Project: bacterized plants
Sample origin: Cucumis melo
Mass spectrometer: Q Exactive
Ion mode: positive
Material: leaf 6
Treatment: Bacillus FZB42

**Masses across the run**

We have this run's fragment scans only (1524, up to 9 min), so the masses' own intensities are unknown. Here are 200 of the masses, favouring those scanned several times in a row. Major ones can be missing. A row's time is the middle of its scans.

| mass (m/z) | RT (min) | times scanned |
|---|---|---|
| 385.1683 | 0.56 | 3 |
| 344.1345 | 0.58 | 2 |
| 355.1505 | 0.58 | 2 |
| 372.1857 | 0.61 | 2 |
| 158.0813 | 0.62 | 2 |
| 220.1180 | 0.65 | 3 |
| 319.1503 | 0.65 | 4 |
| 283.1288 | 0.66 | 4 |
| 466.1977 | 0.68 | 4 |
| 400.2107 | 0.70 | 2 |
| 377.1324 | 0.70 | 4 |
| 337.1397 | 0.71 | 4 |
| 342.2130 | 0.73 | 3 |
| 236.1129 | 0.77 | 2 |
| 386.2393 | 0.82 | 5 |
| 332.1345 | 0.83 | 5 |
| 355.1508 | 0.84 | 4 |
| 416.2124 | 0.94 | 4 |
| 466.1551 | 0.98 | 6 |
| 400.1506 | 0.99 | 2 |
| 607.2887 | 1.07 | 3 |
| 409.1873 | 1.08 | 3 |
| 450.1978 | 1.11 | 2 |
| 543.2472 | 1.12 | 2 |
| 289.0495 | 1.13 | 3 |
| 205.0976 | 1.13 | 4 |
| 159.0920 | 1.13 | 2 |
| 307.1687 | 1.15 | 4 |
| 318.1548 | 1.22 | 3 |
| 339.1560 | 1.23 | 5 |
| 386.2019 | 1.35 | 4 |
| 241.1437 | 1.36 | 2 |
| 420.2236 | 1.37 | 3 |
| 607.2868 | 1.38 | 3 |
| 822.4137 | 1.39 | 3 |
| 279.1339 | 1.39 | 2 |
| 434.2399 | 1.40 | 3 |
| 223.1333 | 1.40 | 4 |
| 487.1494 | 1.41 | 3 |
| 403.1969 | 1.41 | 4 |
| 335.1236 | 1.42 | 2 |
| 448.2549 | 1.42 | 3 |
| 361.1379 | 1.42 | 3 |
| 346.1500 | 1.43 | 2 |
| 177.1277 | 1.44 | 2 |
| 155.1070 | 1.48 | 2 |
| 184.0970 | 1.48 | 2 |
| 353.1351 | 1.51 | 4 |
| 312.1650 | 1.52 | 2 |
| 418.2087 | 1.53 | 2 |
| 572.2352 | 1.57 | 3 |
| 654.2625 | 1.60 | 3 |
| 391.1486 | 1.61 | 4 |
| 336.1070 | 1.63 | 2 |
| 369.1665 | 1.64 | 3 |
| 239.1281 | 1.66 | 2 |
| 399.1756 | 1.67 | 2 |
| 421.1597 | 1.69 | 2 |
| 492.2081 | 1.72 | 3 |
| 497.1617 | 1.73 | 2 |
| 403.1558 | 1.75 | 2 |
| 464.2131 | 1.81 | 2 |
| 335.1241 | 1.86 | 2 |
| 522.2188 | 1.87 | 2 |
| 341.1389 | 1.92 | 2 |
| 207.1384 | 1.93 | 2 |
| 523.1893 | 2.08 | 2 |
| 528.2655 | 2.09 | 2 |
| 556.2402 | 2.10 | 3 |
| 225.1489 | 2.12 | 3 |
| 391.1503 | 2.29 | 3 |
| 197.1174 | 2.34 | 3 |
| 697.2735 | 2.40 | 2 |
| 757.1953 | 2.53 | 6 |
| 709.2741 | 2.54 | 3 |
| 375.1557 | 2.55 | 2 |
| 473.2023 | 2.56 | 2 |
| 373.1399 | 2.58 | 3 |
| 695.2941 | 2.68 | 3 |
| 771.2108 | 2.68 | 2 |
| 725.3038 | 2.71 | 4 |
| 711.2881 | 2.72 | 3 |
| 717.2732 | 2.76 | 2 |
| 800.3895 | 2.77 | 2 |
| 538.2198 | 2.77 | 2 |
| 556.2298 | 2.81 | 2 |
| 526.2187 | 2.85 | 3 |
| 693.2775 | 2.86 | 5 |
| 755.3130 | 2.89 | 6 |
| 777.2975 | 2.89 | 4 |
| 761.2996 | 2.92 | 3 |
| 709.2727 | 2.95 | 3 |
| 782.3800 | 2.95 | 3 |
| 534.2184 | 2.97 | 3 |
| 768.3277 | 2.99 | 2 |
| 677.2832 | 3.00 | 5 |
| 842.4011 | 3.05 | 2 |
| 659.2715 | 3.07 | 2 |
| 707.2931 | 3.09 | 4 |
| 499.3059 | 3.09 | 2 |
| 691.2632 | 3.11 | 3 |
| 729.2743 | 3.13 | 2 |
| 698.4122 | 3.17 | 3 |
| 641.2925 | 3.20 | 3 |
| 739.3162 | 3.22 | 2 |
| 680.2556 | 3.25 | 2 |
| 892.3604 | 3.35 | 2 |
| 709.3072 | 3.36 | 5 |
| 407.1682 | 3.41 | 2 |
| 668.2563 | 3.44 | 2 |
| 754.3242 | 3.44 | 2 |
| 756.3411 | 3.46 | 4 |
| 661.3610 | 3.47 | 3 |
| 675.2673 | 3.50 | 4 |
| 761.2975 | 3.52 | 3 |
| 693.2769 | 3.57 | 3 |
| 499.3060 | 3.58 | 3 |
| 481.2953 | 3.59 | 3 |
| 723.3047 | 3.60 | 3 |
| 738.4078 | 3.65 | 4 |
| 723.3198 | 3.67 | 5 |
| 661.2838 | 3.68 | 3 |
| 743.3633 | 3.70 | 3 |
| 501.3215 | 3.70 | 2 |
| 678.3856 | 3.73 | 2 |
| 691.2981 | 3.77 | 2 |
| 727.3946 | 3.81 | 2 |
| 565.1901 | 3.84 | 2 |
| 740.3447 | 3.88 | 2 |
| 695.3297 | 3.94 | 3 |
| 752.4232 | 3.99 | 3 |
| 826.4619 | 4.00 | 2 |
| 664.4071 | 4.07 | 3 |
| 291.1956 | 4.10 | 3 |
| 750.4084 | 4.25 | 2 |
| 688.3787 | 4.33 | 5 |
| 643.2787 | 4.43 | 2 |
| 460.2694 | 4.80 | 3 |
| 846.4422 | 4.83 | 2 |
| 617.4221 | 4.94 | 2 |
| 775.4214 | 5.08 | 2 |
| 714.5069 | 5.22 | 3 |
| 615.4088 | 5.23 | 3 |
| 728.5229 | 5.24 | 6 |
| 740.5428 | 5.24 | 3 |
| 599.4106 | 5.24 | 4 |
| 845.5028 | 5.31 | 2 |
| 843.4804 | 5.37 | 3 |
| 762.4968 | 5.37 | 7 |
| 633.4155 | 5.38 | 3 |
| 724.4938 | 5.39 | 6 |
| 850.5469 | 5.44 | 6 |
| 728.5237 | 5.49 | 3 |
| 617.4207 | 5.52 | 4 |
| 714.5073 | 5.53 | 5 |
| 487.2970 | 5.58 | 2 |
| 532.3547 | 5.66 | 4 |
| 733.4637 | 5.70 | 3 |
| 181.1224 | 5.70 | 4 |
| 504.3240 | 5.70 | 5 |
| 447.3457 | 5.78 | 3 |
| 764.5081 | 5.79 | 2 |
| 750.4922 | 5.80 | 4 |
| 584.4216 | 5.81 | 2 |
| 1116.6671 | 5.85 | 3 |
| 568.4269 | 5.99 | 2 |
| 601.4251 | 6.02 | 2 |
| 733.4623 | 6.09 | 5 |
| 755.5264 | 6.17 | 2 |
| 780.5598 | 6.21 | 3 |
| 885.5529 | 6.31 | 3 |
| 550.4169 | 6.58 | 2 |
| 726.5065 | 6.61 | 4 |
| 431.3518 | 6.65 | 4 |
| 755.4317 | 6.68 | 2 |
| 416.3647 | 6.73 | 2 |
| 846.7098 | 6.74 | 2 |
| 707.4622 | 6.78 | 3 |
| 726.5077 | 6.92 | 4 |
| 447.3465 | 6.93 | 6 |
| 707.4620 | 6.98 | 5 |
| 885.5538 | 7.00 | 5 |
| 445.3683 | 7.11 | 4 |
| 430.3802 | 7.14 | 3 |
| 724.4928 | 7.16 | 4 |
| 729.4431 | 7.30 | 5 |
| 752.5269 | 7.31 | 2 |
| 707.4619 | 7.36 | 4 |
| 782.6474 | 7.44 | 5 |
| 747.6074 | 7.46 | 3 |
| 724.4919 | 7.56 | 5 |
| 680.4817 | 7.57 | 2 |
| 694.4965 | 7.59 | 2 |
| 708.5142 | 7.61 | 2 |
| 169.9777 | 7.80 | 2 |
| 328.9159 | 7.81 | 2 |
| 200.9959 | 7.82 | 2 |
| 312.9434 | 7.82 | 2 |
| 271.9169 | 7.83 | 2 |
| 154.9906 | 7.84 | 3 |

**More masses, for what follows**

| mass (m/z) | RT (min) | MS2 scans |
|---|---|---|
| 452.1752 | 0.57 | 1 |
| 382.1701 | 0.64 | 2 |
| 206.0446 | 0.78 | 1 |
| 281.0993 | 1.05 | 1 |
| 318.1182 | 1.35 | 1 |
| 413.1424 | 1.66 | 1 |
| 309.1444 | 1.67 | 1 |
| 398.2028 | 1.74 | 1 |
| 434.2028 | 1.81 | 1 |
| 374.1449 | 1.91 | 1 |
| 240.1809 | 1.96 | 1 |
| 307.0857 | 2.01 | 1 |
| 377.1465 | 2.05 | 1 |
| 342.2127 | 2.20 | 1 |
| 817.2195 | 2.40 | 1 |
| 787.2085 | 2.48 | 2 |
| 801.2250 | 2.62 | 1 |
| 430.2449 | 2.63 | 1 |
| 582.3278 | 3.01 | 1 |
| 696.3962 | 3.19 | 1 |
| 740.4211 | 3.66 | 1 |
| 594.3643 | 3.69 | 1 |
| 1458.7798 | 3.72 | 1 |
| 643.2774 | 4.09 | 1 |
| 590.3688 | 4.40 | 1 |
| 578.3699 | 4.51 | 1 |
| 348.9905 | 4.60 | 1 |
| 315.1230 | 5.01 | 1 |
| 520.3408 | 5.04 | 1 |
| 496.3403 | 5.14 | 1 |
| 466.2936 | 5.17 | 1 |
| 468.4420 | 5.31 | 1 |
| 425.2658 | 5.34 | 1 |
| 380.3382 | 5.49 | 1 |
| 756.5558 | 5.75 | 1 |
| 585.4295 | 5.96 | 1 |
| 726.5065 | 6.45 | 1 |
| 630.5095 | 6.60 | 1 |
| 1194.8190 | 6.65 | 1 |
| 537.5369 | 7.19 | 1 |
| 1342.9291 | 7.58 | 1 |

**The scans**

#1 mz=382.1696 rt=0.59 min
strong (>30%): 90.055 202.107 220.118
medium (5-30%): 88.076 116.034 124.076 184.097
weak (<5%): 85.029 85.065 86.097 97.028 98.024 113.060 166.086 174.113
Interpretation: [M+H]+ of C15H27NO10; a weak lead is CC(C)(COC1OC(CO)C(O)C(O)C1O)C(O)C(=O)NCCC(=O)O or something close to it. Estimated probability 0.68. Likely class: Fatty Acyls.
Annotated peaks:
  220.118 = C9H18NO5+ (C6H10O5 lost)
  202.107 = C9H16NO4+ (C6H12O6 lost)
  184.097 = C9H14NO3+ (C6H14O7 lost)
  124.076 = C7H10NO+
  116.034 = C4H6NO3+
  90.055 = C3H8NO2+
  88.076 = C4H10NO+
  85.029 = C4H5O2+
Ranked candidates for C15H27NO10 [M+H]+:
  CC(C)(COC1OC(CO)C(O)C(O)C1O)C(O)C(=O)NCCC(=O)O: 23%
  other: 77%

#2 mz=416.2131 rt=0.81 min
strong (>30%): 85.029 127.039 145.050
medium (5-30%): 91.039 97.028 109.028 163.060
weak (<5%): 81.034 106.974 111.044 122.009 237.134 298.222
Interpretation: [M+NH4]+ of C16H30O11; a weak lead is CCCCOC1OC(CO)C(OC2OC(CO)C(O)C(O)C2O)C(O)C1O or something close to it. Estimated probability 0.52.
Annotated peaks:
  163.060 = C6H11O5+
  145.050 = C6H9O4+
  127.039 = C6H7O3+
  109.028 = C6H5O2+
  97.028 = C5H5O2+
  91.039 = C3H7O3+
  85.029 = C4H5O2+
Ranked candidates for C16H30O11 [M+NH4]+:
  CCCCOC1OC(CO)C(OC2OC(CO)C(O)C(O)C2O)C(O)C1O: 34%
  other: 66%

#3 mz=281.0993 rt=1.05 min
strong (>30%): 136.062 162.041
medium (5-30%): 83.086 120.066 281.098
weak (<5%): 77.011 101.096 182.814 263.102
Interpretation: Tentatively 3-hydroxy-2-(7H-purin-6-ylcarbamoylamino)butanoic acid, CC(O)C(NC(=O)Nc1ncnc2nc[nH]c12)C(=O)O (C10H12N6O4, [M+H]+). Estimated probability 0.66.
Annotated peaks:
  281.098 = C10H13N6O4+ (precursor)
  162.041 = C6H4N5O+ (C4H9NO3 lost)
  136.062 = C5H6N5+ (C5H7NO4 lost)
  120.066 = C4H10NO3+ (C6H3N5O lost)
  83.086 = C6H11+ (C4H2N6O4 lost)
Ranked candidates for C10H12N6O4 [M+H]+:
  3-hydroxy-2-(7H-purin-6-ylcarbamoylamino)butanoic acid, CC(O)C(NC(=O)Nc1ncnc2nc[nH]c12)C(=O)O: 66%
  other: 34%

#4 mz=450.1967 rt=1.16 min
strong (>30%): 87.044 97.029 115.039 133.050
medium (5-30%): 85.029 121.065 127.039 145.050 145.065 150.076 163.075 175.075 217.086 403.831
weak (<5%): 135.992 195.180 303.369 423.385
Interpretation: osmanthuside H, OCC1(O)COC(OCC2OC(OCCc3ccc(O)cc3)C(O)C(O)C2O)C1O or a close isomer (C19H28O11, [M+NH4]+). Estimated probability 0.90. Likely class: Phenols.
Annotated peaks:
  217.086 = C13H13O3+
  175.075 = C11H11O2+
  163.075 = C10H11O2+
  150.076 = C5H12NO4+
  145.065 = C10H9O+
  145.050 = C6H9O4+
  133.050 = C5H9O4+
  127.039 = C6H7O3+
  121.065 = C8H9O+
  115.039 = C5H7O3+
  97.029 = C5H5O2+
  87.044 = C4H7O2+
  85.029 = C4H5O2+

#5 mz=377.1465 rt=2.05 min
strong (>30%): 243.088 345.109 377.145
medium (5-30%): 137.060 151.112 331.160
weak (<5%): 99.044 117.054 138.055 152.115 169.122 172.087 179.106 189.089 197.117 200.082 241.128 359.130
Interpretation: [M+H]+ of C17H20N4O6; a weak lead is Riboflavin, Cc1cc2nc3c(=O)[nH]c(=O)nc-3n(CC(O)C(O)C(O)CO)c2cc1C or something close to it. Estimated probability 0.67.
Annotated peaks:
  377.145 = C17H21N4O6+ (precursor)
  243.088 = C12H11N4O2+ (C5H10O4 lost)
  200.082 = C11H10N3O+ (C6H11NO5 lost)
  179.106 = C11H15O2+ (C6H6N4O4 lost)
  172.087 = C10H10N3+
  151.112 = C10H15O+
  137.060 = C8H9O2+
Ranked candidates for C17H20N4O6 [M+H]+:
  Riboflavin, Cc1cc2nc3c(=O)[nH]c(=O)nc-3n(CC(O)C(O)C(O)CO)c2cc1C: 31%
  Cc1ccc2c(nc3c(=O)[nH]c(=O)nc-3n2CC(O)C(O)C(O)CO)c1C: 4%
  other: 65%

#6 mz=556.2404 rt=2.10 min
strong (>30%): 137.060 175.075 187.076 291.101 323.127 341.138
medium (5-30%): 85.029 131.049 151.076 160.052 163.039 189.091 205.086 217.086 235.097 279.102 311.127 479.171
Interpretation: COc1cc(C(O)C2COC(c3ccc(OC4OC(CO)C(O)C(O)C4O)c(OC)c3)C2CO)ccc1O or a close isomer (C26H34O12, [M+NH4]+). Estimated probability 0.93. Likely class: Lignan glycosides.
Annotated peaks:
  291.101 = C19H15O3+
  279.102 = C18H15O3+
  235.097 = C13H15O4+
  217.086 = C13H13O3+
  205.086 = C12H13O3+
  189.091 = C12H13O2+
  187.076 = C12H11O2+
  175.075 = C11H11O2+
  163.039 = C9H7O3+
  151.076 = C9H11O2+
  137.060 = C8H9O2+
  131.049 = C9H7O+
  85.029 = C4H5O2+
Ranked candidates for C26H34O12 [M+NH4]+:
  olivil 4-O-glucopyranoside, COc1cc(CC2(O)COC(c3ccc(OC4OC(CO)C(O)C(O)C4O)c(OC)c3)C2CO)ccc1O: 8%
  COc1cc(C(O)C2COC(c3ccc(OC4OC(CO)C(O)C(O)C4O)c(OC)c3)C2CO)ccc1O: 8%
  Olivil 4'-O-glucoside, COc1cc(C2OCC(O)(Cc3ccc(OC4OC(CO)C(O)C(O)C4O)c(OC)c3)C2CO)ccc1O: 6%
  COc1cc2c(cc1O)CC(O)(CO)C(CO)C2c1ccc(OC2OC(CO)C(O)C(O)C2O)c(OC)c1: 5%
  Tanegoside (Not validated), COc1cc(C2OCC(C(OC3OC(CO)C(O)C(O)C3O)c3ccc(O)c(OC)c3)C2CO)ccc1O: 4%
  other: 69%

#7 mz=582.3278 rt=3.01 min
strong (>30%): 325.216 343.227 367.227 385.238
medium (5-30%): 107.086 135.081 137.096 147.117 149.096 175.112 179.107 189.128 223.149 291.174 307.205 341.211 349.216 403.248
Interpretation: [M+NH4]+ of C30H44O10; a weak lead is CC(=O)C1C(O)CC2(C)C3CC=C4C(CC(OC5OC(CO)C(O)C(O)C5O)C(=O)C4(C)C)C3(C)C(=O)CC12C or something close to it. Estimated probability 0.51. Likely class: Steroids and steroid derivatives.
Annotated peaks:
  403.248 = C24H35O5+ (C6H13NO5 lost)
  385.238 = C24H33O4+ (C6H15NO6 lost)
  343.227 = C22H31O3+
  341.211 = C22H29O3+
  325.216 = C22H29O2+
  307.205 = C22H27O+
  291.174 = C21H23O+
  223.149 = C17H19+
  189.128 = C13H17O+
  179.107 = C11H15O2+
  175.112 = C12H15O+
  149.096 = C10H13O+
  147.117 = C11H15+
  137.096 = C9H13O+
  135.081 = C9H11O+
  107.086 = C8H11+
Ranked candidates for C30H44O10 [M+NH4]+:
  CC(=O)C1C(O)CC2(C)C3CC=C4C(CC(OC5OC(CO)C(O)C(O)C5O)C(=O)C4(C)C)C3(C)C(=O)CC12C: 39%
  other: 61%

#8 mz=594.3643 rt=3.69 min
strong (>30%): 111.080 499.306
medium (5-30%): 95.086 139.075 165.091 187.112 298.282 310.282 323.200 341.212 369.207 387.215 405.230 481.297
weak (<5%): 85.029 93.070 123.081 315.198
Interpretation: [M+NH4]+ of C32H48O9; a weak lead is CC(=O)OC(C)(C)C=CC(=O)C(C)(O)C1C(O)CC2(C)C3C(O)C=C4C(CC(O)C(O)C4(C)C)C3(C)C(=O)CC12C or something close to it. Estimated probability 0.50. Likely class: Steroids and steroid derivatives.
Annotated peaks:
  499.306 = C30H43O6+
  481.297 = C30H41O5+
  387.215 = C23H31O5+
  341.212 = C22H29O3+
  323.200 = C22H27O2+
  187.112 = C13H15O+
  165.091 = C10H13O2+
  139.075 = C8H11O2+
  123.081 = C8H11O+
  111.080 = C7H11O+
  95.086 = C7H11+
  93.070 = C7H9+
Ranked candidates for C32H48O9 [M+NH4]+:
  CC(=O)OC(C)(C)C=CC(=O)C(C)(O)C1C(O)CC2(C)C3C(O)C=C4C(CC(O)C(O)C4(C)C)C3(C)C(=O)CC12C: 34%
  CC(=O)OC1C(C(C)(O)C(=O)C=CC(C)(C)O)C2(C)CC(=O)C3(C)C4CC(O)C(O)C(C)(C)C4=CCC3C2(C)C1O: 5%
  CC(=O)OC(C)(C)C=CC(=O)C(C)(O)C1C(O)CC2(C)C3CC=C(C(C)C)C(CC(=O)CO)C3(CO)C(=O)CC12C: 4%
  CC(=O)OC1C(O)C(C(C)(O)C(=O)C=CC(C)(C)O)C2(C)CC(=O)C3(C)C4CC(O)C(O)C(C)(C)C4=CCC3C12C: 4%
  other: 53%

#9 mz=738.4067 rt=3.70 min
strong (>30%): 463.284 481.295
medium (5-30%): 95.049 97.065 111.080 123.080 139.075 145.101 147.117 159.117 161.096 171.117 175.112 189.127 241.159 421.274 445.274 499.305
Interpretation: Putatively Cucurbitacin B 2-O-beta-D-glucoside (C38H56O13, [M+NH4]+): CC(=O)OC(C)(C)C=CC(=O)C(C)(O)C1C(O)CC2(C)C3CC=C4C(CC(OC5OC(CO)C(O)C(O)C5O)C(=O)C4(C)C)C3(C)C(=O)CC12C Isomers are not excluded. Belongs to Lipids and lipid-like molecules / Steroids and steroid derivatives.
Annotated peaks:
  481.295 = C30H41O5+
  421.274 = C28H37O3+
  241.159 = C17H21O+
  189.127 = C13H17O+
  175.112 = C12H15O+
  171.117 = C13H15+
  161.096 = C11H13O+
  159.117 = C12H15+
  147.117 = C11H15+
  145.101 = C11H13+
  139.075 = C8H11O2+
  123.080 = C8H11O+
  111.080 = C7H11O+
  97.065 = C6H9O+
  95.049 = C6H7O+

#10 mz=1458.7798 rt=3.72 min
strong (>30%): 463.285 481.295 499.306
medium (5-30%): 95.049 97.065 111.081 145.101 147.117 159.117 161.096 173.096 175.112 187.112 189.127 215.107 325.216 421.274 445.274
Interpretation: Appears at about the same time as scan 9, and the two masses fit one molecule, C38H56O13, as [M+NH4]+ there and [2M+NH4]+ here. [2M+NH4]+ of C38H56O13; a weak lead is Cucurbitacin B 2-O-beta-D-glucoside, CC(=O)OC(C)(C)C=CC(=O)C(C)(O)C1C(O)CC2(C)C3CC=C4C(CC(OC5OC(CO)C(O)C(O)C5O)C(=O)C4(C)C)C3(C)C(=O)CC12C or something close to it. Estimated probability 0.69. Likely class: Steroids and steroid derivatives. This ion alone may not settle the call.
Annotated peaks:
  499.306 = C30H43O6+
  481.295 = C30H41O5+
  463.285 = C30H39O4+
  445.274 = C30H37O3+
  421.274 = C28H37O3+
  325.216 = C22H29O2+
  215.107 = C14H15O2+
  189.127 = C13H17O+
  187.112 = C13H15O+
  175.112 = C12H15O+
  173.096 = C12H13O+
  161.096 = C11H13O+
  159.117 = C12H15+
  147.117 = C11H15+
  145.101 = C11H13+
  111.081 = C7H11O+
  97.065 = C6H9O+
  95.049 = C6H7O+

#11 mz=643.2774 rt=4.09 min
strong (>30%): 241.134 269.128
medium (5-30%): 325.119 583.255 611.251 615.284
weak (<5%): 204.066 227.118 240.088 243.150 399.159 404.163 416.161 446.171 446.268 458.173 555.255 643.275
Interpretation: Tentatively Ep-PxB-6, C=CC1=C(C)C(=Cc2[nH]c(C3c4[nH]c(Cc5[nH]c(C=O)c(C)c5CCO)c(C)c4C(=O)C3C(=O)OC)c(CCC(=O)O)c2C)NC1=O (C35H38N4O8, [M+H]+). Estimated probability 0.51. Likely class: Tetrapyrroles and derivatives.
Annotated peaks:
  643.275 = C35H39N4O8+ (precursor)
  615.284 = C34H39N4O7+ (CO lost)
  611.251 = C34H35N4O7+ (CH4O lost)
  583.255 = C33H35N4O6+ (C2H4O2 lost)
  325.119 = C18H17N2O4+
  269.128 = C16H17N2O2+
  241.134 = C15H17N2O+
Ranked candidates for C35H38N4O8 [M+H]+:
  Ep-PxB-6, C=CC1=C(C)C(=Cc2[nH]c(C3c4[nH]c(Cc5[nH]c(C=O)c(C)c5CCO)c(C)c4C(=O)C3C(=O)OC)c(CCC(=O)O)c2C)NC1=O: 51%
  C=CC1=C(C)C(Cc2[nH]c(C3c4[nH]c(Cc5[nH]c(C=O)c(C=O)c5CC)c(C)c4C(=O)C3C(=O)OC)c(CCC(=O)O)c2C)NC1=O (in silico): 3%
  other: 46%

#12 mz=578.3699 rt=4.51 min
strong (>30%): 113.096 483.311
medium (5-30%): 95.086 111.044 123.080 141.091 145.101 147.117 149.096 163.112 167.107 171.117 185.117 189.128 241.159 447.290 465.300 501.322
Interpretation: Tentative: Dihydrocucurbitacin b (C32H48O8, [M+NH4]+), CC(=O)OC(C)(C)CCC(=O)C(C)(O)C1C(O)CC2(C)C3CC=C4C(CC(O)C(=O)C4(C)C)C3(C)C(=O)CC12C, or a close isomer. Compound class: Lipids and lipid-like molecules > Steroids and steroid derivatives.
Annotated peaks:
  501.322 = C30H45O6+ (C2H7NO2 lost)
  483.311 = C30H43O5+
  465.300 = C30H41O4+
  447.290 = C30H39O3+
  189.128 = C13H17O+
  185.117 = C10H17O3+
  171.117 = C13H15+
  167.107 = C10H15O2+
  163.112 = C11H15O+
  149.096 = C10H13O+
  147.117 = C11H15+
  145.101 = C11H13+
  141.091 = C8H13O2+
  123.080 = C8H11O+
  113.096 = C7H13O+
  111.044 = C6H7O2+
  95.086 = C7H11+

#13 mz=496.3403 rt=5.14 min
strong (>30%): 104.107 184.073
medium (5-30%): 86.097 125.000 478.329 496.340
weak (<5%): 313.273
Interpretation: Fragments are those of a lysophosphatidylcholine. Mass fits LPC 16:0, C24H50NO7P, as [M+H]+.
Annotated peaks:
  496.340 = C24H51NO7P+ (precursor)
  478.329 = C24H49NO6P+ (H2O lost)
  184.073 = C5H15NO4P+
  125.000 = C2H6O4P+
  104.107 = C5H14NO+
  86.097 = C5H12N+

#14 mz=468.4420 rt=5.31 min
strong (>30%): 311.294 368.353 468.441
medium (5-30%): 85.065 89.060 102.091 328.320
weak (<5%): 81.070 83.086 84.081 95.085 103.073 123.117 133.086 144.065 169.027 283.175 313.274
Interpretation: [M+H]+ of C29H57NO3; probably CCCCCCCCCCCCCCCCCC(=O)OCCN1C(C)(C)CC(O)CC1(C)C or a near isomer. Estimated probability 0.71. Likely class: Fatty Acyls.
Annotated peaks:
  468.441 = C29H58NO3+ (precursor)
  368.353 = C23H46NO2+ (C6H12O lost)
  328.320 = C20H42NO2+ (C9H16O lost)
  311.294 = C20H39O2+ (C9H19NO lost)
  123.117 = C9H15+
  102.091 = C5H12NO+
  85.065 = C5H9O+
  84.081 = C5H10N+

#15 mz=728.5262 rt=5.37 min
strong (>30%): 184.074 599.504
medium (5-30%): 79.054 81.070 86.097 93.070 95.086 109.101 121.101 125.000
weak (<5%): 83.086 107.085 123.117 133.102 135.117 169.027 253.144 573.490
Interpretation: [M+H]+ of PC 32:3, C40H74NO8P (rule-based lipid annotation). Only the total of carbons and double bonds is known.
Annotated peaks:
  599.504 = C39H67O4+
  184.074 = C5H15NO4P+
  125.000 = C2H6O4P+
  123.117 = C9H15+
  121.101 = C9H13+
  109.101 = C8H13+
  107.085 = C8H11+
  95.086 = C7H11+
  93.070 = C7H9+
  86.097 = C5H12N+
  83.086 = C6H11+
  81.070 = C6H9+
  79.054 = C6H7+

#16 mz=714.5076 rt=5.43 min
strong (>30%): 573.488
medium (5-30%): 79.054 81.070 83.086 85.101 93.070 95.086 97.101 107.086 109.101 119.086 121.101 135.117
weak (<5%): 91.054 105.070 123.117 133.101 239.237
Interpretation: phosphatidylethanolamine; PE 34:3; C39H72NO8P; [M+H]+.
Annotated peaks:
  573.488 = C37H65O4+ (C2H8NO4P lost)
  239.237 = C16H31O+
  135.117 = C10H15+
  133.101 = C10H13+
  123.117 = C9H15+
  121.101 = C9H13+
  119.086 = C9H11+
  109.101 = C8H13+
  107.086 = C8H11+
  105.070 = C8H9+
  97.101 = C7H13+
  95.086 = C7H11+
  93.070 = C7H9+
  91.054 = C7H7+
  85.101 = C6H13+
  83.086 = C6H11+
  81.070 = C6H9+
  79.054 = C6H7+

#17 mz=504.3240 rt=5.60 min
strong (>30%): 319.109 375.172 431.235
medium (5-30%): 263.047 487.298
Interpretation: Tentatively CC(C)(C)c1cc2c(c(C(C)(C)C)c1)OP(=O)(O)Oc1c(cc(C(C)(C)C)cc1C(C)(C)C)C2 (C29H43O4P, [M+NH4]+). Estimated probability 0.63.
Annotated peaks:
  487.298 = C29H44O4P+ (NH3 lost)
  431.235 = C25H36O4P+ (C4H11N lost)
  375.172 = C21H28O4P+ (C8H19N lost)
  319.109 = C17H20O4P+ (C12H27N lost)
  263.047 = C13H12O4P+
Ranked candidates for C29H43O4P [M+NH4]+:
  CC(C)(C)c1cc2c(c(C(C)(C)C)c1)OP(=O)(O)Oc1c(cc(C(C)(C)C)cc1C(C)(C)C)C2: 63%
  other: 37%

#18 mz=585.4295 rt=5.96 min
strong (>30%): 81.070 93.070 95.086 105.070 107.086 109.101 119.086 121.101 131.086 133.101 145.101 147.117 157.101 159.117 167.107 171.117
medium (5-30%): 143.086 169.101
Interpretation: Tentative: Antheraxanthin (C40H56O3, [M+H]+), C1(C)(C)CC(O)CC(C)=C1C=CC(C)=CC=CC(C)=CC=CC=C(C)C=CC=C(C)C=CC12OC1(C)CC(O)CC2(C)C, or a close isomer. Belongs to Lipids and lipid-like molecules / Prenol lipids.
Annotated peaks:
  171.117 = C13H15+
  169.101 = C13H13+
  159.117 = C12H15+
  157.101 = C12H13+
  147.117 = C11H15+
  145.101 = C11H13+
  143.086 = C11H11+
  133.101 = C10H13+
  131.086 = C10H11+
  121.101 = C9H13+
  119.086 = C9H11+
  109.101 = C8H13+
  107.086 = C8H11+
  105.070 = C8H9+
  95.086 = C7H11+
  93.070 = C7H9+

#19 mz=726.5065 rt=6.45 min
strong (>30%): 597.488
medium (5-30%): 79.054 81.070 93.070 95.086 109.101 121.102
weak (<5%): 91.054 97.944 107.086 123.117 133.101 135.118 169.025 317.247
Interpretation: [M+NH4]+ of C40H69O8P; a weak lead is CCC=CCC=CCC=CCCCCCCCC(=O)OC(COC(=O)CCCCCCCC=CCC=CCCCCC)COP(=O)(O)OC or something close to it. Estimated probability 0.65. Likely class: Glycerophospholipids.
Annotated peaks:
  121.102 = C9H13+
  109.101 = C8H13+
  95.086 = C7H11+
  93.070 = C7H9+
  91.054 = C7H7+
  81.070 = C6H9+
  79.054 = C6H7+

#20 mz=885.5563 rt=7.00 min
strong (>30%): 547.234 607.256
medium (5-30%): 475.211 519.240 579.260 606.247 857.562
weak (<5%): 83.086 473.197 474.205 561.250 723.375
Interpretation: [M+H]+ of C55H72N4O6; a weak lead is Pheophytin-b, C=Cc1c(C)c2cc3nc(c4c5[nH]c(cc6nc(cc1[nH]2)C(C=O)=C6CC)c(C)c5C(=O)C4C(=O)OC)C(CCC(=O)OCC=C(C)CCCC(C)CCCC(C)CCCC(C)C)C3C or something close to it. Estimated probability 0.66. Likely class: Tetrapyrroles and derivatives.
Annotated peaks:
  857.562 = C54H73N4O5+ (CO lost)
  607.256 = C35H35N4O6+
  606.247 = C35H34N4O6+•
  579.260 = C34H35N4O5+
  547.234 = C33H31N4O4+
  519.240 = C32H31N4O3+
  475.211 = C29H31O6+

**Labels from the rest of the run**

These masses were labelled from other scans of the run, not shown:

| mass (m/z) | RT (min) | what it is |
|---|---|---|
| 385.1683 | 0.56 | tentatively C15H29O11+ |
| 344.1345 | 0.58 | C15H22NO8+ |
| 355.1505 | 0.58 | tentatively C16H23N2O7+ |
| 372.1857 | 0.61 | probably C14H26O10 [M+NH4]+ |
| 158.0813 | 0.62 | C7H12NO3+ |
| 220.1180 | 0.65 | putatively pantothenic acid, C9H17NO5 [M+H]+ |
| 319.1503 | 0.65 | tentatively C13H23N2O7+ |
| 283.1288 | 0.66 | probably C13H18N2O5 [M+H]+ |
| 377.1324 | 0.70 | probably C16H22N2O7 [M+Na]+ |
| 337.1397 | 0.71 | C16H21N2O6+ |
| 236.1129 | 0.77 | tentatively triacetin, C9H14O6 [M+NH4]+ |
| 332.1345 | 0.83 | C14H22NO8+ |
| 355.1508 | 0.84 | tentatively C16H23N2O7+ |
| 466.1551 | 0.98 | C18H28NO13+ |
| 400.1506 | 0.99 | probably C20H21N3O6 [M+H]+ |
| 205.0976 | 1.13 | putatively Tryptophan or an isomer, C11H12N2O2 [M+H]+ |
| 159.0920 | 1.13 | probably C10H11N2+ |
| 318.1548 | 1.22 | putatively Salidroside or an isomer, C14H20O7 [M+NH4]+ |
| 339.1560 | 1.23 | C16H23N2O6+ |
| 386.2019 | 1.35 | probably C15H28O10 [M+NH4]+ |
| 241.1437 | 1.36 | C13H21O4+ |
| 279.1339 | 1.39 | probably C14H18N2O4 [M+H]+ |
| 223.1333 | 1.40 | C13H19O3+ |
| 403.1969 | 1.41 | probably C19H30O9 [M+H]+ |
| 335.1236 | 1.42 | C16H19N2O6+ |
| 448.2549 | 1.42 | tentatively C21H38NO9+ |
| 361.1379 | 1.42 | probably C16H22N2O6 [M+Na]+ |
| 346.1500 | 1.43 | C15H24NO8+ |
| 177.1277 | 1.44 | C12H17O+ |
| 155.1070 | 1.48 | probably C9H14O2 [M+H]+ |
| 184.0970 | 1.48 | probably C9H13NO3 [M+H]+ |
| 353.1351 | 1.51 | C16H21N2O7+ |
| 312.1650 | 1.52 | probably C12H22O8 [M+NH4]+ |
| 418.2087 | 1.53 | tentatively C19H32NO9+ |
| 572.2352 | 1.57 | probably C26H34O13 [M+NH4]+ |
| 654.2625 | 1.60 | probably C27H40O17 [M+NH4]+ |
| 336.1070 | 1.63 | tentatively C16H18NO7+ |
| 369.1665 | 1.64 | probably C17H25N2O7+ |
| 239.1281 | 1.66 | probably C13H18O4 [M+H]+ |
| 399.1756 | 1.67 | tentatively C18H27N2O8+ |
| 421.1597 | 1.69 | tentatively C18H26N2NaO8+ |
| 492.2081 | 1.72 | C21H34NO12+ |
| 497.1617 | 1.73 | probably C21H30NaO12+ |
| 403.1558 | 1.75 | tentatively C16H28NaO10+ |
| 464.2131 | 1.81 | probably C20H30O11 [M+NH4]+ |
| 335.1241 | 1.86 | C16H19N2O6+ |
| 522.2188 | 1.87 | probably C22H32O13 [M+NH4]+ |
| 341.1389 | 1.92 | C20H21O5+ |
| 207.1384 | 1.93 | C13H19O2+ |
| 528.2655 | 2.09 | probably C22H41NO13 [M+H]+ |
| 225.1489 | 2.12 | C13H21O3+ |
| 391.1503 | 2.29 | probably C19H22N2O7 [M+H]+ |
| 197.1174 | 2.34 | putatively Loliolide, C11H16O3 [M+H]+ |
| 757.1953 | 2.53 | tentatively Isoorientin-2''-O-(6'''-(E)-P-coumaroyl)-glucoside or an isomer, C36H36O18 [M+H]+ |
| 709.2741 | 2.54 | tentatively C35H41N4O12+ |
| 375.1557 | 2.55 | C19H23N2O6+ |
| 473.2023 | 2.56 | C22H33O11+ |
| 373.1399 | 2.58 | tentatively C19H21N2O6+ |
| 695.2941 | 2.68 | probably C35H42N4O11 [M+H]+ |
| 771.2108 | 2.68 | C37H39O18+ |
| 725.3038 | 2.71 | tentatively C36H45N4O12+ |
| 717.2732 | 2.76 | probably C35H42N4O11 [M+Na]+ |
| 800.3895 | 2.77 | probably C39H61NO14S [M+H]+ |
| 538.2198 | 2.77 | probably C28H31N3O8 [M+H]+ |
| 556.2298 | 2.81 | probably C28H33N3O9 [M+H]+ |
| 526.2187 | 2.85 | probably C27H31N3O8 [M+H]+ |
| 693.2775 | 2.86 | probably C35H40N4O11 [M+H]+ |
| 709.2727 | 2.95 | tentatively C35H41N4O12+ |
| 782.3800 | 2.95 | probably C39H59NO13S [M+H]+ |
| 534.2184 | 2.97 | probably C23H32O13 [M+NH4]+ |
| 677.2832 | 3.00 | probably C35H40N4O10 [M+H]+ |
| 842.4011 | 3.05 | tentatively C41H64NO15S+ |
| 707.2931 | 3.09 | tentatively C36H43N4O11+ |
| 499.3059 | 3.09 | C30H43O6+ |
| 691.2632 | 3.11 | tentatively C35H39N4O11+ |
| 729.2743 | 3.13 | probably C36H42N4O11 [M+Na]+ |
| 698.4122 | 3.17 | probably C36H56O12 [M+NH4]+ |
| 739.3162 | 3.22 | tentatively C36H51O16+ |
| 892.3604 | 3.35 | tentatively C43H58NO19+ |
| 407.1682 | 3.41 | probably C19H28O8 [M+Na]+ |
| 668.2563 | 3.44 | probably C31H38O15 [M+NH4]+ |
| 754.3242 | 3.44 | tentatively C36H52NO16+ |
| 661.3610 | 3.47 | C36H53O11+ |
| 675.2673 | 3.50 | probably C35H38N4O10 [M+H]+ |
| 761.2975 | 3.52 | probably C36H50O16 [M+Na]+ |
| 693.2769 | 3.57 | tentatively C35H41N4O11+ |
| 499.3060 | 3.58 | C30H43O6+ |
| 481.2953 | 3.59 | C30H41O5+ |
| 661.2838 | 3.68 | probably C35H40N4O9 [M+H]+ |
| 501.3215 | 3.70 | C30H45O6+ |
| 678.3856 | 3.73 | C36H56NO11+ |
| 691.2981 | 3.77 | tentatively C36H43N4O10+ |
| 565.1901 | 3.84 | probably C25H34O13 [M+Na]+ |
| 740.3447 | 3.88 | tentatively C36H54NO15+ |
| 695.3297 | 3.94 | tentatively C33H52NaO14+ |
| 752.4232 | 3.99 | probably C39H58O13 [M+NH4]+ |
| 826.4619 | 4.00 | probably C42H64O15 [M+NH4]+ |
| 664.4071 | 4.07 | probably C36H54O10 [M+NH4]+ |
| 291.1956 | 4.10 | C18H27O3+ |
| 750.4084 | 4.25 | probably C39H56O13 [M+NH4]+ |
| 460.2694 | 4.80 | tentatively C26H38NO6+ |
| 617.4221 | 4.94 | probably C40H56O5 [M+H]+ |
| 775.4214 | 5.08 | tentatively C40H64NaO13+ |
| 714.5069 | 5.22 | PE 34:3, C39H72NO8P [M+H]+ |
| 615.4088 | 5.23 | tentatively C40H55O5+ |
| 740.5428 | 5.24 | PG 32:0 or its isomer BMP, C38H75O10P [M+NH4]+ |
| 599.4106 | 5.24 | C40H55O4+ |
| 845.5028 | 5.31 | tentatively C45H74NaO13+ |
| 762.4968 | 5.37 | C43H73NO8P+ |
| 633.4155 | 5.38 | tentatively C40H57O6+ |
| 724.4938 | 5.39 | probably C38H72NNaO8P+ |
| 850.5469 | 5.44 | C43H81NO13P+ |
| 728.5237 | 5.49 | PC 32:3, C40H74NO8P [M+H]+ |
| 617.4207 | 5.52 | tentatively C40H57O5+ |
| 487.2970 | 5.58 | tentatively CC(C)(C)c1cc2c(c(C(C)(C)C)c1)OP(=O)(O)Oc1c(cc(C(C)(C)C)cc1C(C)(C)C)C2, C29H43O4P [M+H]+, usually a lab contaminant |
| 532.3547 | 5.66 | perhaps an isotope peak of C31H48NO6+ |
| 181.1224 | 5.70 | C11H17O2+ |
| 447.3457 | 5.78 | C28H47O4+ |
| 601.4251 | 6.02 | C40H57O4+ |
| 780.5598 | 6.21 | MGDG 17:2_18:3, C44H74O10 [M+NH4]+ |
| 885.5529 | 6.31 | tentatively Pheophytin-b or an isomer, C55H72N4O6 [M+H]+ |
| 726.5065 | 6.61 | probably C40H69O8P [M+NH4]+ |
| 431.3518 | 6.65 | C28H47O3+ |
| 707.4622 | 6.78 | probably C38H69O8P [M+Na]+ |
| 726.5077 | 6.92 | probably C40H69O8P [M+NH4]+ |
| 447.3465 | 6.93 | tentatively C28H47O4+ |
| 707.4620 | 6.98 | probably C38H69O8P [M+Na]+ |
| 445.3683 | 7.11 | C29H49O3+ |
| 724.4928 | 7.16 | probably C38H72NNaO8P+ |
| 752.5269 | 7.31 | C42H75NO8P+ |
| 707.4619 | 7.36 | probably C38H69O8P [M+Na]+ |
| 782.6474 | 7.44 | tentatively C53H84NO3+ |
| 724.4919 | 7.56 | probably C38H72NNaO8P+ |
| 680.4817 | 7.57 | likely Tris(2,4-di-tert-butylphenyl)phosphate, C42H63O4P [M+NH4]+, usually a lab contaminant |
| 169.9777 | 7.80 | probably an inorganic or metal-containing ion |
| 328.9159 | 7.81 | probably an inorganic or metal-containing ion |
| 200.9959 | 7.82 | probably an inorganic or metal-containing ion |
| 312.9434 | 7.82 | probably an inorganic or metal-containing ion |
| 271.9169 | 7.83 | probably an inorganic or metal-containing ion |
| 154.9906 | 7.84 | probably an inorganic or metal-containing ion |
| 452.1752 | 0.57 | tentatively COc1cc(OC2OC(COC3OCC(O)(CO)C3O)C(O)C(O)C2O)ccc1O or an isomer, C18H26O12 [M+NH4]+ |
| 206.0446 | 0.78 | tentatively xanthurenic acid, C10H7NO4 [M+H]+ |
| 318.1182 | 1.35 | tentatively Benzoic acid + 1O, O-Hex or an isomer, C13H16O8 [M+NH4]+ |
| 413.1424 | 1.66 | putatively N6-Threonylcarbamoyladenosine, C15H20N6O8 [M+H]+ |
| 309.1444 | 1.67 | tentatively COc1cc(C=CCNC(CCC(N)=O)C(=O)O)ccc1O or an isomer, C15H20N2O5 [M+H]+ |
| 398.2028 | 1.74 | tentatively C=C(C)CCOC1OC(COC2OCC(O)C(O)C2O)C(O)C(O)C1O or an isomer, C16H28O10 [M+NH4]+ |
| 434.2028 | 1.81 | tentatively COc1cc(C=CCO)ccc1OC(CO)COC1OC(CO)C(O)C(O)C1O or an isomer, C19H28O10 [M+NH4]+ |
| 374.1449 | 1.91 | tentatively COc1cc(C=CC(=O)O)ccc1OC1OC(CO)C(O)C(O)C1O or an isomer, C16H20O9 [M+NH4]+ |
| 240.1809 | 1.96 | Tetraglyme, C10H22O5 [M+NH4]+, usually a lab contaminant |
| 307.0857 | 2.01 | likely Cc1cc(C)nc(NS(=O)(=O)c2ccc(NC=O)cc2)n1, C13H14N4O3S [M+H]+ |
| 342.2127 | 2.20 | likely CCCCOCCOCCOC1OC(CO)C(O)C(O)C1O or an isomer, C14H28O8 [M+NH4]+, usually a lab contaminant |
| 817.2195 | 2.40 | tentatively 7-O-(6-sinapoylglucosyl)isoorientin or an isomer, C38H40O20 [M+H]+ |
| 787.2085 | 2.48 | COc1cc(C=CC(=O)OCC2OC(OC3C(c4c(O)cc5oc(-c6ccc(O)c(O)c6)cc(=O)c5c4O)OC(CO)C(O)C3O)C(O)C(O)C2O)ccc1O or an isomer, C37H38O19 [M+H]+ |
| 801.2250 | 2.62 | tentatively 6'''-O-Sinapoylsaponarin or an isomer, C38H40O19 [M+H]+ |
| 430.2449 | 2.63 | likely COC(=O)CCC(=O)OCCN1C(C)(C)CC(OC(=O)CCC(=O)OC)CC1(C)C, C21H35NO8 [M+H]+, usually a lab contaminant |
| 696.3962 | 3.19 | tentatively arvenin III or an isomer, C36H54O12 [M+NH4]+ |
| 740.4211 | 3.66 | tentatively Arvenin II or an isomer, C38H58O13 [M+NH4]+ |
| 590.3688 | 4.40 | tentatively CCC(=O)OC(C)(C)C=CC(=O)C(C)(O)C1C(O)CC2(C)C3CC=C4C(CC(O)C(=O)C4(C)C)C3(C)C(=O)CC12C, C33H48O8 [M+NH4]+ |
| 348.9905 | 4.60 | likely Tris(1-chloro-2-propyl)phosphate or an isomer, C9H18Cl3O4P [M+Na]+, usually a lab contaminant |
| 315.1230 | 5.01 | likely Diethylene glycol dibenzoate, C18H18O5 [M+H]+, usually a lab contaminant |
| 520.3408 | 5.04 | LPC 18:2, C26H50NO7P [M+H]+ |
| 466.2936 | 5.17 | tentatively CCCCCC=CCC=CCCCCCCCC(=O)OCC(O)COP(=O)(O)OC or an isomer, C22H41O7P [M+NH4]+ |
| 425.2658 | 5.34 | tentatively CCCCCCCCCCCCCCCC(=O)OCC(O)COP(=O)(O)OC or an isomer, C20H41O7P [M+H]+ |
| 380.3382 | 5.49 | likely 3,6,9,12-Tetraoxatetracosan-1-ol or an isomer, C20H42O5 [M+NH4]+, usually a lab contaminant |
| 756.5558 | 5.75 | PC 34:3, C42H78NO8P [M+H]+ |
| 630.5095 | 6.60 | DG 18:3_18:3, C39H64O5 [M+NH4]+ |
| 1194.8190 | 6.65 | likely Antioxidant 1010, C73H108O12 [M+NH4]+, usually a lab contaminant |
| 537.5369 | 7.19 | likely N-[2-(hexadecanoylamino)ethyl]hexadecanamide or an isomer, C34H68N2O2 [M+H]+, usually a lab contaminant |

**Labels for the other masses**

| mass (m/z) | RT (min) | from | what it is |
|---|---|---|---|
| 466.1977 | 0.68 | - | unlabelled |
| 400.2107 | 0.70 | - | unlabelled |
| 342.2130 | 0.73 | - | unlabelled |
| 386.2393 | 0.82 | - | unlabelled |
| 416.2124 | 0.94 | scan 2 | tentatively CCCCOC1OC(CO)C(OC2OC(CO)C(O)C(O)C2O)C(O)C1O or an isomer, C16H30O11 [M+NH4]+ |
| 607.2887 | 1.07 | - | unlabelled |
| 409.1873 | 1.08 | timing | probably [2M+H]+ of the molecule that gives 205.0976 (putatively Tryptophan or an isomer) |
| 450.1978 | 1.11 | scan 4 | osmanthuside H or an isomer, C19H28O11 [M+NH4]+ |
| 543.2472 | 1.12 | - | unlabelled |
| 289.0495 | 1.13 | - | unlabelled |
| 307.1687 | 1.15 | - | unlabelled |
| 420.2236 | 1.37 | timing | probably [M+NH4]+ of the molecule that gives 403.1969 (C19H30O9) |
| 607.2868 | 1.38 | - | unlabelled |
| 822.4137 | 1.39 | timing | probably [2M+NH4]+ of the molecule that gives 403.1969 (C19H30O9) |
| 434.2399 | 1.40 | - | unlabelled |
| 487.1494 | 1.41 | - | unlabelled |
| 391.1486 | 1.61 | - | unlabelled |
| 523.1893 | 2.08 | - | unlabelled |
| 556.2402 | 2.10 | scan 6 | COc1cc(C(O)C2COC(c3ccc(OC4OC(CO)C(O)C(O)C4O)c(OC)c3)C2CO)ccc1O or an isomer, C26H34O12 [M+NH4]+ |
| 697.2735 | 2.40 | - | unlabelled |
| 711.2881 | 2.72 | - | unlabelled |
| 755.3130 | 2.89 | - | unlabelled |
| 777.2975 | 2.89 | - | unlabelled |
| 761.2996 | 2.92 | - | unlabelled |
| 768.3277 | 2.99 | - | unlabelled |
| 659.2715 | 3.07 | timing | probably [M+H-H2O]+ of the molecule that gives 677.2832 (C35H40N4O10) |
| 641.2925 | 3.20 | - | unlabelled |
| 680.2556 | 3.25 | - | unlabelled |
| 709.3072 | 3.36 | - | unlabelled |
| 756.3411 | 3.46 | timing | probably [M+NH4]+ of the molecule that gives 761.2975 (C36H50O16) |
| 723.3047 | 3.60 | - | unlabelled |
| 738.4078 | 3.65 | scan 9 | putatively Cucurbitacin B 2-O-beta-D-glucoside or an isomer, C38H56O13 [M+NH4]+ |
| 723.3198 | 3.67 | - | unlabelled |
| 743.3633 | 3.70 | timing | probably [M+Na]+ of the molecule that gives 738.4078 (putatively Cucurbitacin B 2-O-beta-D-glucoside or an isomer) |
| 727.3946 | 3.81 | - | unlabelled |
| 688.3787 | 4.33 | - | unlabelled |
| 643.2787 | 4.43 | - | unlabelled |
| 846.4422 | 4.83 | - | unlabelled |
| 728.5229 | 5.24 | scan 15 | PC 32:3, C40H74NO8P [M+H]+ |
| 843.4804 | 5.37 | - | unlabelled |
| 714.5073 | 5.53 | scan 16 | PE 34:3, C39H72NO8P [M+H]+ |
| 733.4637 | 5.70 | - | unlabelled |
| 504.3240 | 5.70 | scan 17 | tentatively CC(C)(C)c1cc2c(c(C(C)(C)C)c1)OP(=O)(O)Oc1c(cc(C(C)(C)C)cc1C(C)(C)C)C2, C29H43O4P [M+NH4]+, usually a lab contaminant |
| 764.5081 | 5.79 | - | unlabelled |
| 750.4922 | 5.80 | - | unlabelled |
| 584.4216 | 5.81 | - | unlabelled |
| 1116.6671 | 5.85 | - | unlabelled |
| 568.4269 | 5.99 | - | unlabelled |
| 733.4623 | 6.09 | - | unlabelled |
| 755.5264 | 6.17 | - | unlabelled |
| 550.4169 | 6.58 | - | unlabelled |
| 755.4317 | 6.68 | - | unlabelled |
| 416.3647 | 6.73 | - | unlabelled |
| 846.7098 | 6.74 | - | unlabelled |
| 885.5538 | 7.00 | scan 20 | tentatively Pheophytin-b or an isomer, C55H72N4O6 [M+H]+ |
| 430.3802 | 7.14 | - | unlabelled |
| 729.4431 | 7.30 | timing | probably [M+2Na-H]+ of the molecule that gives 707.4619 (C38H69O8P) |
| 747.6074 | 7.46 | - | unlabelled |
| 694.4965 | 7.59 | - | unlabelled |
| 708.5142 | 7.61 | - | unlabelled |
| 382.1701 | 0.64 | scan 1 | tentatively CC(C)(COC1OC(CO)C(O)C(O)C1O)C(O)C(=O)NCCC(=O)O or an isomer, C15H27NO10 [M+H]+ |
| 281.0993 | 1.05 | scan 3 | tentatively 3-hydroxy-2-(7H-purin-6-ylcarbamoylamino)butanoic acid, C10H12N6O4 [M+H]+ |
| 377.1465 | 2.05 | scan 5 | tentatively Riboflavin or an isomer, C17H20N4O6 [M+H]+ |
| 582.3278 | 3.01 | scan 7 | tentatively CC(=O)C1C(O)CC2(C)C3CC=C4C(CC(OC5OC(CO)C(O)C(O)C5O)C(=O)C4(C)C)C3(C)C(=O)CC12C or an isomer, C30H44O10 [M+NH4]+ |
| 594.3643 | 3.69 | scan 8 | tentatively CC(=O)OC(C)(C)C=CC(=O)C(C)(O)C1C(O)CC2(C)C3C(O)C=C4C(CC(O)C(O)C4(C)C)C3(C)C(=O)CC12C or an isomer, C32H48O9 [M+NH4]+ |
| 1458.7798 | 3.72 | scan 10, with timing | probably [2M+NH4]+ of the molecule that gives 738.4078 (putatively Cucurbitacin B 2-O-beta-D-glucoside or an isomer) |
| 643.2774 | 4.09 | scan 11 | tentatively Ep-PxB-6, C35H38N4O8 [M+H]+ |
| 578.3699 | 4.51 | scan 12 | tentatively Dihydrocucurbitacin b or an isomer, C32H48O8 [M+NH4]+ |
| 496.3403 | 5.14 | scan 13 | LPC 16:0, C24H50NO7P [M+H]+ |
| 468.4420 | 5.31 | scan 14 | likely CCCCCCCCCCCCCCCCCC(=O)OCCN1C(C)(C)CC(O)CC1(C)C or an isomer, C29H57NO3 [M+H]+, usually a lab contaminant |
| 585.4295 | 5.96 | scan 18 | tentatively Antheraxanthin or an isomer, C40H56O3 [M+H]+ |
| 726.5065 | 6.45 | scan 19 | tentatively CCC=CCC=CCC=CCCCCCCCC(=O)OC(COC(=O)CCCCCCCC=CCC=CCCCCC)COP(=O)(O)OC or an isomer, C40H69O8P [M+NH4]+ |
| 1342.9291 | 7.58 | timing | probably [2M+NH4]+ of the molecule that gives 680.4817 (likely Tris(2,4-di-tert-butylphenyl)phosphate), usually a lab contaminant |

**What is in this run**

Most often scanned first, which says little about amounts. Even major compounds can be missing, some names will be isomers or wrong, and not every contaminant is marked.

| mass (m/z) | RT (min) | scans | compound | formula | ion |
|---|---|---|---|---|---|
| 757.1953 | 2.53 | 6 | tentatively Isoorientin-2''-O-(6'''-(E)-P-coumaroyl)-glucoside or an isomer | C36H36O18 | [M+H]+ |
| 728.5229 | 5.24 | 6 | PC 32:3 | C40H74NO8P | [M+H]+ |
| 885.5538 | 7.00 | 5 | tentatively Pheophytin-b or an isomer | C55H72N4O6 | [M+H]+ |
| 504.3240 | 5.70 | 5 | tentatively CC(C)(C)c1cc2c(c(C(C)(C)C)c1)OP(=O)(O)Oc1c(cc(C(C)(C)C)cc1C(C)(C)C)C2, usually a lab contaminant | C29H43O4P | [M+NH4]+ |
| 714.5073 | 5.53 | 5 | PE 34:3 | C39H72NO8P | [M+H]+ |
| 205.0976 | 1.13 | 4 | putatively Tryptophan or an isomer | C11H12N2O2 | [M+H]+ |
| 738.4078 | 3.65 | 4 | putatively Cucurbitacin B 2-O-beta-D-glucoside or an isomer | C38H56O13 | [M+NH4]+ |
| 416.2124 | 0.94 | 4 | tentatively CCCCOC1OC(CO)C(OC2OC(CO)C(O)C(O)C2O)C(O)C1O or an isomer | C16H30O11 | [M+NH4]+ |
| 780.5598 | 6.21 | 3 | MGDG 17:2_18:3 | C44H74O10 | [M+NH4]+ |
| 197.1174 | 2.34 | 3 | putatively Loliolide | C11H16O3 | [M+H]+ |
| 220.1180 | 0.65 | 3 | putatively pantothenic acid | C9H17NO5 | [M+H]+ |
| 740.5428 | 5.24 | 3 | PG 32:0 or its isomer BMP | C38H75O10P | [M+NH4]+ |
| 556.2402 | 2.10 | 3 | COc1cc(C(O)C2COC(c3ccc(OC4OC(CO)C(O)C(O)C4O)c(OC)c3)C2CO)ccc1O or an isomer | C26H34O12 | [M+NH4]+ |
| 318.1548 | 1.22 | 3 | putatively Salidroside or an isomer | C14H20O7 | [M+NH4]+ |
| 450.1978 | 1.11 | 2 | osmanthuside H or an isomer | C19H28O11 | [M+NH4]+ |
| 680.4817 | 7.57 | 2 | likely Tris(2,4-di-tert-butylphenyl)phosphate, usually a lab contaminant | C42H63O4P | [M+NH4]+ |
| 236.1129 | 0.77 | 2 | tentatively triacetin | C9H14O6 | [M+NH4]+ |
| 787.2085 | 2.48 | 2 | COc1cc(C=CC(=O)OCC2OC(OC3C(c4c(O)cc5oc(-c6ccc(O)c(O)c6)cc(=O)c5c4O)OC(CO)C(O)C3O)C(O)C(O)C2O)ccc1O or an isomer | C37H38O19 | [M+H]+ |
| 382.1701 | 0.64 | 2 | tentatively CC(C)(COC1OC(CO)C(O)C(O)C1O)C(O)C(=O)NCCC(=O)O or an isomer | C15H27NO10 | [M+H]+ |
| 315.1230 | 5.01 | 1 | likely Diethylene glycol dibenzoate, usually a lab contaminant | C18H18O5 | [M+H]+ |
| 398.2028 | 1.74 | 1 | tentatively C=C(C)CCOC1OC(COC2OCC(O)C(O)C2O)C(O)C(O)C1O or an isomer | C16H28O10 | [M+NH4]+ |
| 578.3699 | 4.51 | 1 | tentatively Dihydrocucurbitacin b or an isomer | C32H48O8 | [M+NH4]+ |
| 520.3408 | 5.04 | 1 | LPC 18:2 | C26H50NO7P | [M+H]+ |
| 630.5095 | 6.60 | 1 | DG 18:3_18:3 | C39H64O5 | [M+NH4]+ |
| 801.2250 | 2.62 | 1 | tentatively 6'''-O-Sinapoylsaponarin or an isomer | C38H40O19 | [M+H]+ |
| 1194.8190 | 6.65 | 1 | likely Antioxidant 1010, usually a lab contaminant | C73H108O12 | [M+NH4]+ |
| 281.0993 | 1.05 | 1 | tentatively 3-hydroxy-2-(7H-purin-6-ylcarbamoylamino)butanoic acid | C10H12N6O4 | [M+H]+ |
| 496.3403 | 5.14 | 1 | LPC 16:0 | C24H50NO7P | [M+H]+ |
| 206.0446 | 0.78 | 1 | tentatively xanthurenic acid | C10H7NO4 | [M+H]+ |
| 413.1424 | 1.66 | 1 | putatively N6-Threonylcarbamoyladenosine | C15H20N6O8 | [M+H]+ |
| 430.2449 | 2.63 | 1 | likely COC(=O)CCC(=O)OCCN1C(C)(C)CC(OC(=O)CCC(=O)OC)CC1(C)C, usually a lab contaminant | C21H35NO8 | [M+H]+ |
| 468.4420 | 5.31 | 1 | likely CCCCCCCCCCCCCCCCCC(=O)OCCN1C(C)(C)CC(O)CC1(C)C or an isomer, usually a lab contaminant | C29H57NO3 | [M+H]+ |
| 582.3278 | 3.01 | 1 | tentatively CC(=O)C1C(O)CC2(C)C3CC=C4C(CC(OC5OC(CO)C(O)C(O)C5O)C(=O)C4(C)C)C3(C)C(=O)CC12C or an isomer | C30H44O10 | [M+NH4]+ |
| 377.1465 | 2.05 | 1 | tentatively Riboflavin or an isomer | C17H20N4O6 | [M+H]+ |
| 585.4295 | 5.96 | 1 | tentatively Antheraxanthin or an isomer | C40H56O3 | [M+H]+ |
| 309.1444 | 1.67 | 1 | tentatively COc1cc(C=CCNC(CCC(N)=O)C(=O)O)ccc1O or an isomer | C15H20N2O5 | [M+H]+ |
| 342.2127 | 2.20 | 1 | likely CCCCOCCOCCOC1OC(CO)C(O)C(O)C1O or an isomer, usually a lab contaminant | C14H28O8 | [M+NH4]+ |
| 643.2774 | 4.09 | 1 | tentatively Ep-PxB-6 | C35H38N4O8 | [M+H]+ |
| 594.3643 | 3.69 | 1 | tentatively CC(=O)OC(C)(C)C=CC(=O)C(C)(O)C1C(O)CC2(C)C3C(O)C=C4C(CC(O)C(O)C4(C)C)C3(C)C(=O)CC12C or an isomer | C32H48O9 | [M+NH4]+ |
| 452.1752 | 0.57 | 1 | tentatively COc1cc(OC2OC(COC3OCC(O)(CO)C3O)C(O)C(O)C2O)ccc1O or an isomer | C18H26O12 | [M+NH4]+ |
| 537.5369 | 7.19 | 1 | likely N-[2-(hexadecanoylamino)ethyl]hexadecanamide or an isomer, usually a lab contaminant | C34H68N2O2 | [M+H]+ |
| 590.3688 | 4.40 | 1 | tentatively CCC(=O)OC(C)(C)C=CC(=O)C(C)(O)C1C(O)CC2(C)C3CC=C4C(CC(O)C(=O)C4(C)C)C3(C)C(=O)CC12C | C33H48O8 | [M+NH4]+ |
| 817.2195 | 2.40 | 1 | tentatively 7-O-(6-sinapoylglucosyl)isoorientin or an isomer | C38H40O20 | [M+H]+ |
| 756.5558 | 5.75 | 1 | PC 34:3 | C42H78NO8P | [M+H]+ |
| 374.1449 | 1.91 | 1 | tentatively COc1cc(C=CC(=O)O)ccc1OC1OC(CO)C(O)C(O)C1O or an isomer | C16H20O9 | [M+NH4]+ |
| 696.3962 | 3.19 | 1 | tentatively arvenin III or an isomer | C36H54O12 | [M+NH4]+ |
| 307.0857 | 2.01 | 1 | likely Cc1cc(C)nc(NS(=O)(=O)c2ccc(NC=O)cc2)n1 | C13H14N4O3S | [M+H]+ |
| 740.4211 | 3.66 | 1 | tentatively Arvenin II or an isomer | C38H58O13 | [M+NH4]+ |
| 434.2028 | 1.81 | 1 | tentatively COc1cc(C=CCO)ccc1OC(CO)COC1OC(CO)C(O)C(O)C1O or an isomer | C19H28O10 | [M+NH4]+ |
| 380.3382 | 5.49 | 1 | likely 3,6,9,12-Tetraoxatetracosan-1-ol or an isomer, usually a lab contaminant | C20H42O5 | [M+NH4]+ |
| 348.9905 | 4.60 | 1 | likely Tris(1-chloro-2-propyl)phosphate or an isomer, usually a lab contaminant | C9H18Cl3O4P | [M+Na]+ |
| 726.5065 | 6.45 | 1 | tentatively CCC=CCC=CCC=CCCCCCCCC(=O)OC(COC(=O)CCCCCCCC=CCC=CCCCCC)COP(=O)(O)OC or an isomer | C40H69O8P | [M+NH4]+ |
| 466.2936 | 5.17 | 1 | tentatively CCCCCC=CCC=CCCCCCCCC(=O)OCC(O)COP(=O)(O)OC or an isomer | C22H41O7P | [M+NH4]+ |
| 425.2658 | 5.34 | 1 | tentatively CCCCCCCCCCCCCCCC(=O)OCC(O)COP(=O)(O)OC or an isomer | C20H41O7P | [M+H]+ |
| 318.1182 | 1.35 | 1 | tentatively Benzoic acid + 1O, O-Hex or an isomer | C13H16O8 | [M+NH4]+ |
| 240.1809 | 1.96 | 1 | Tetraglyme, usually a lab contaminant | C10H22O5 | [M+NH4]+ |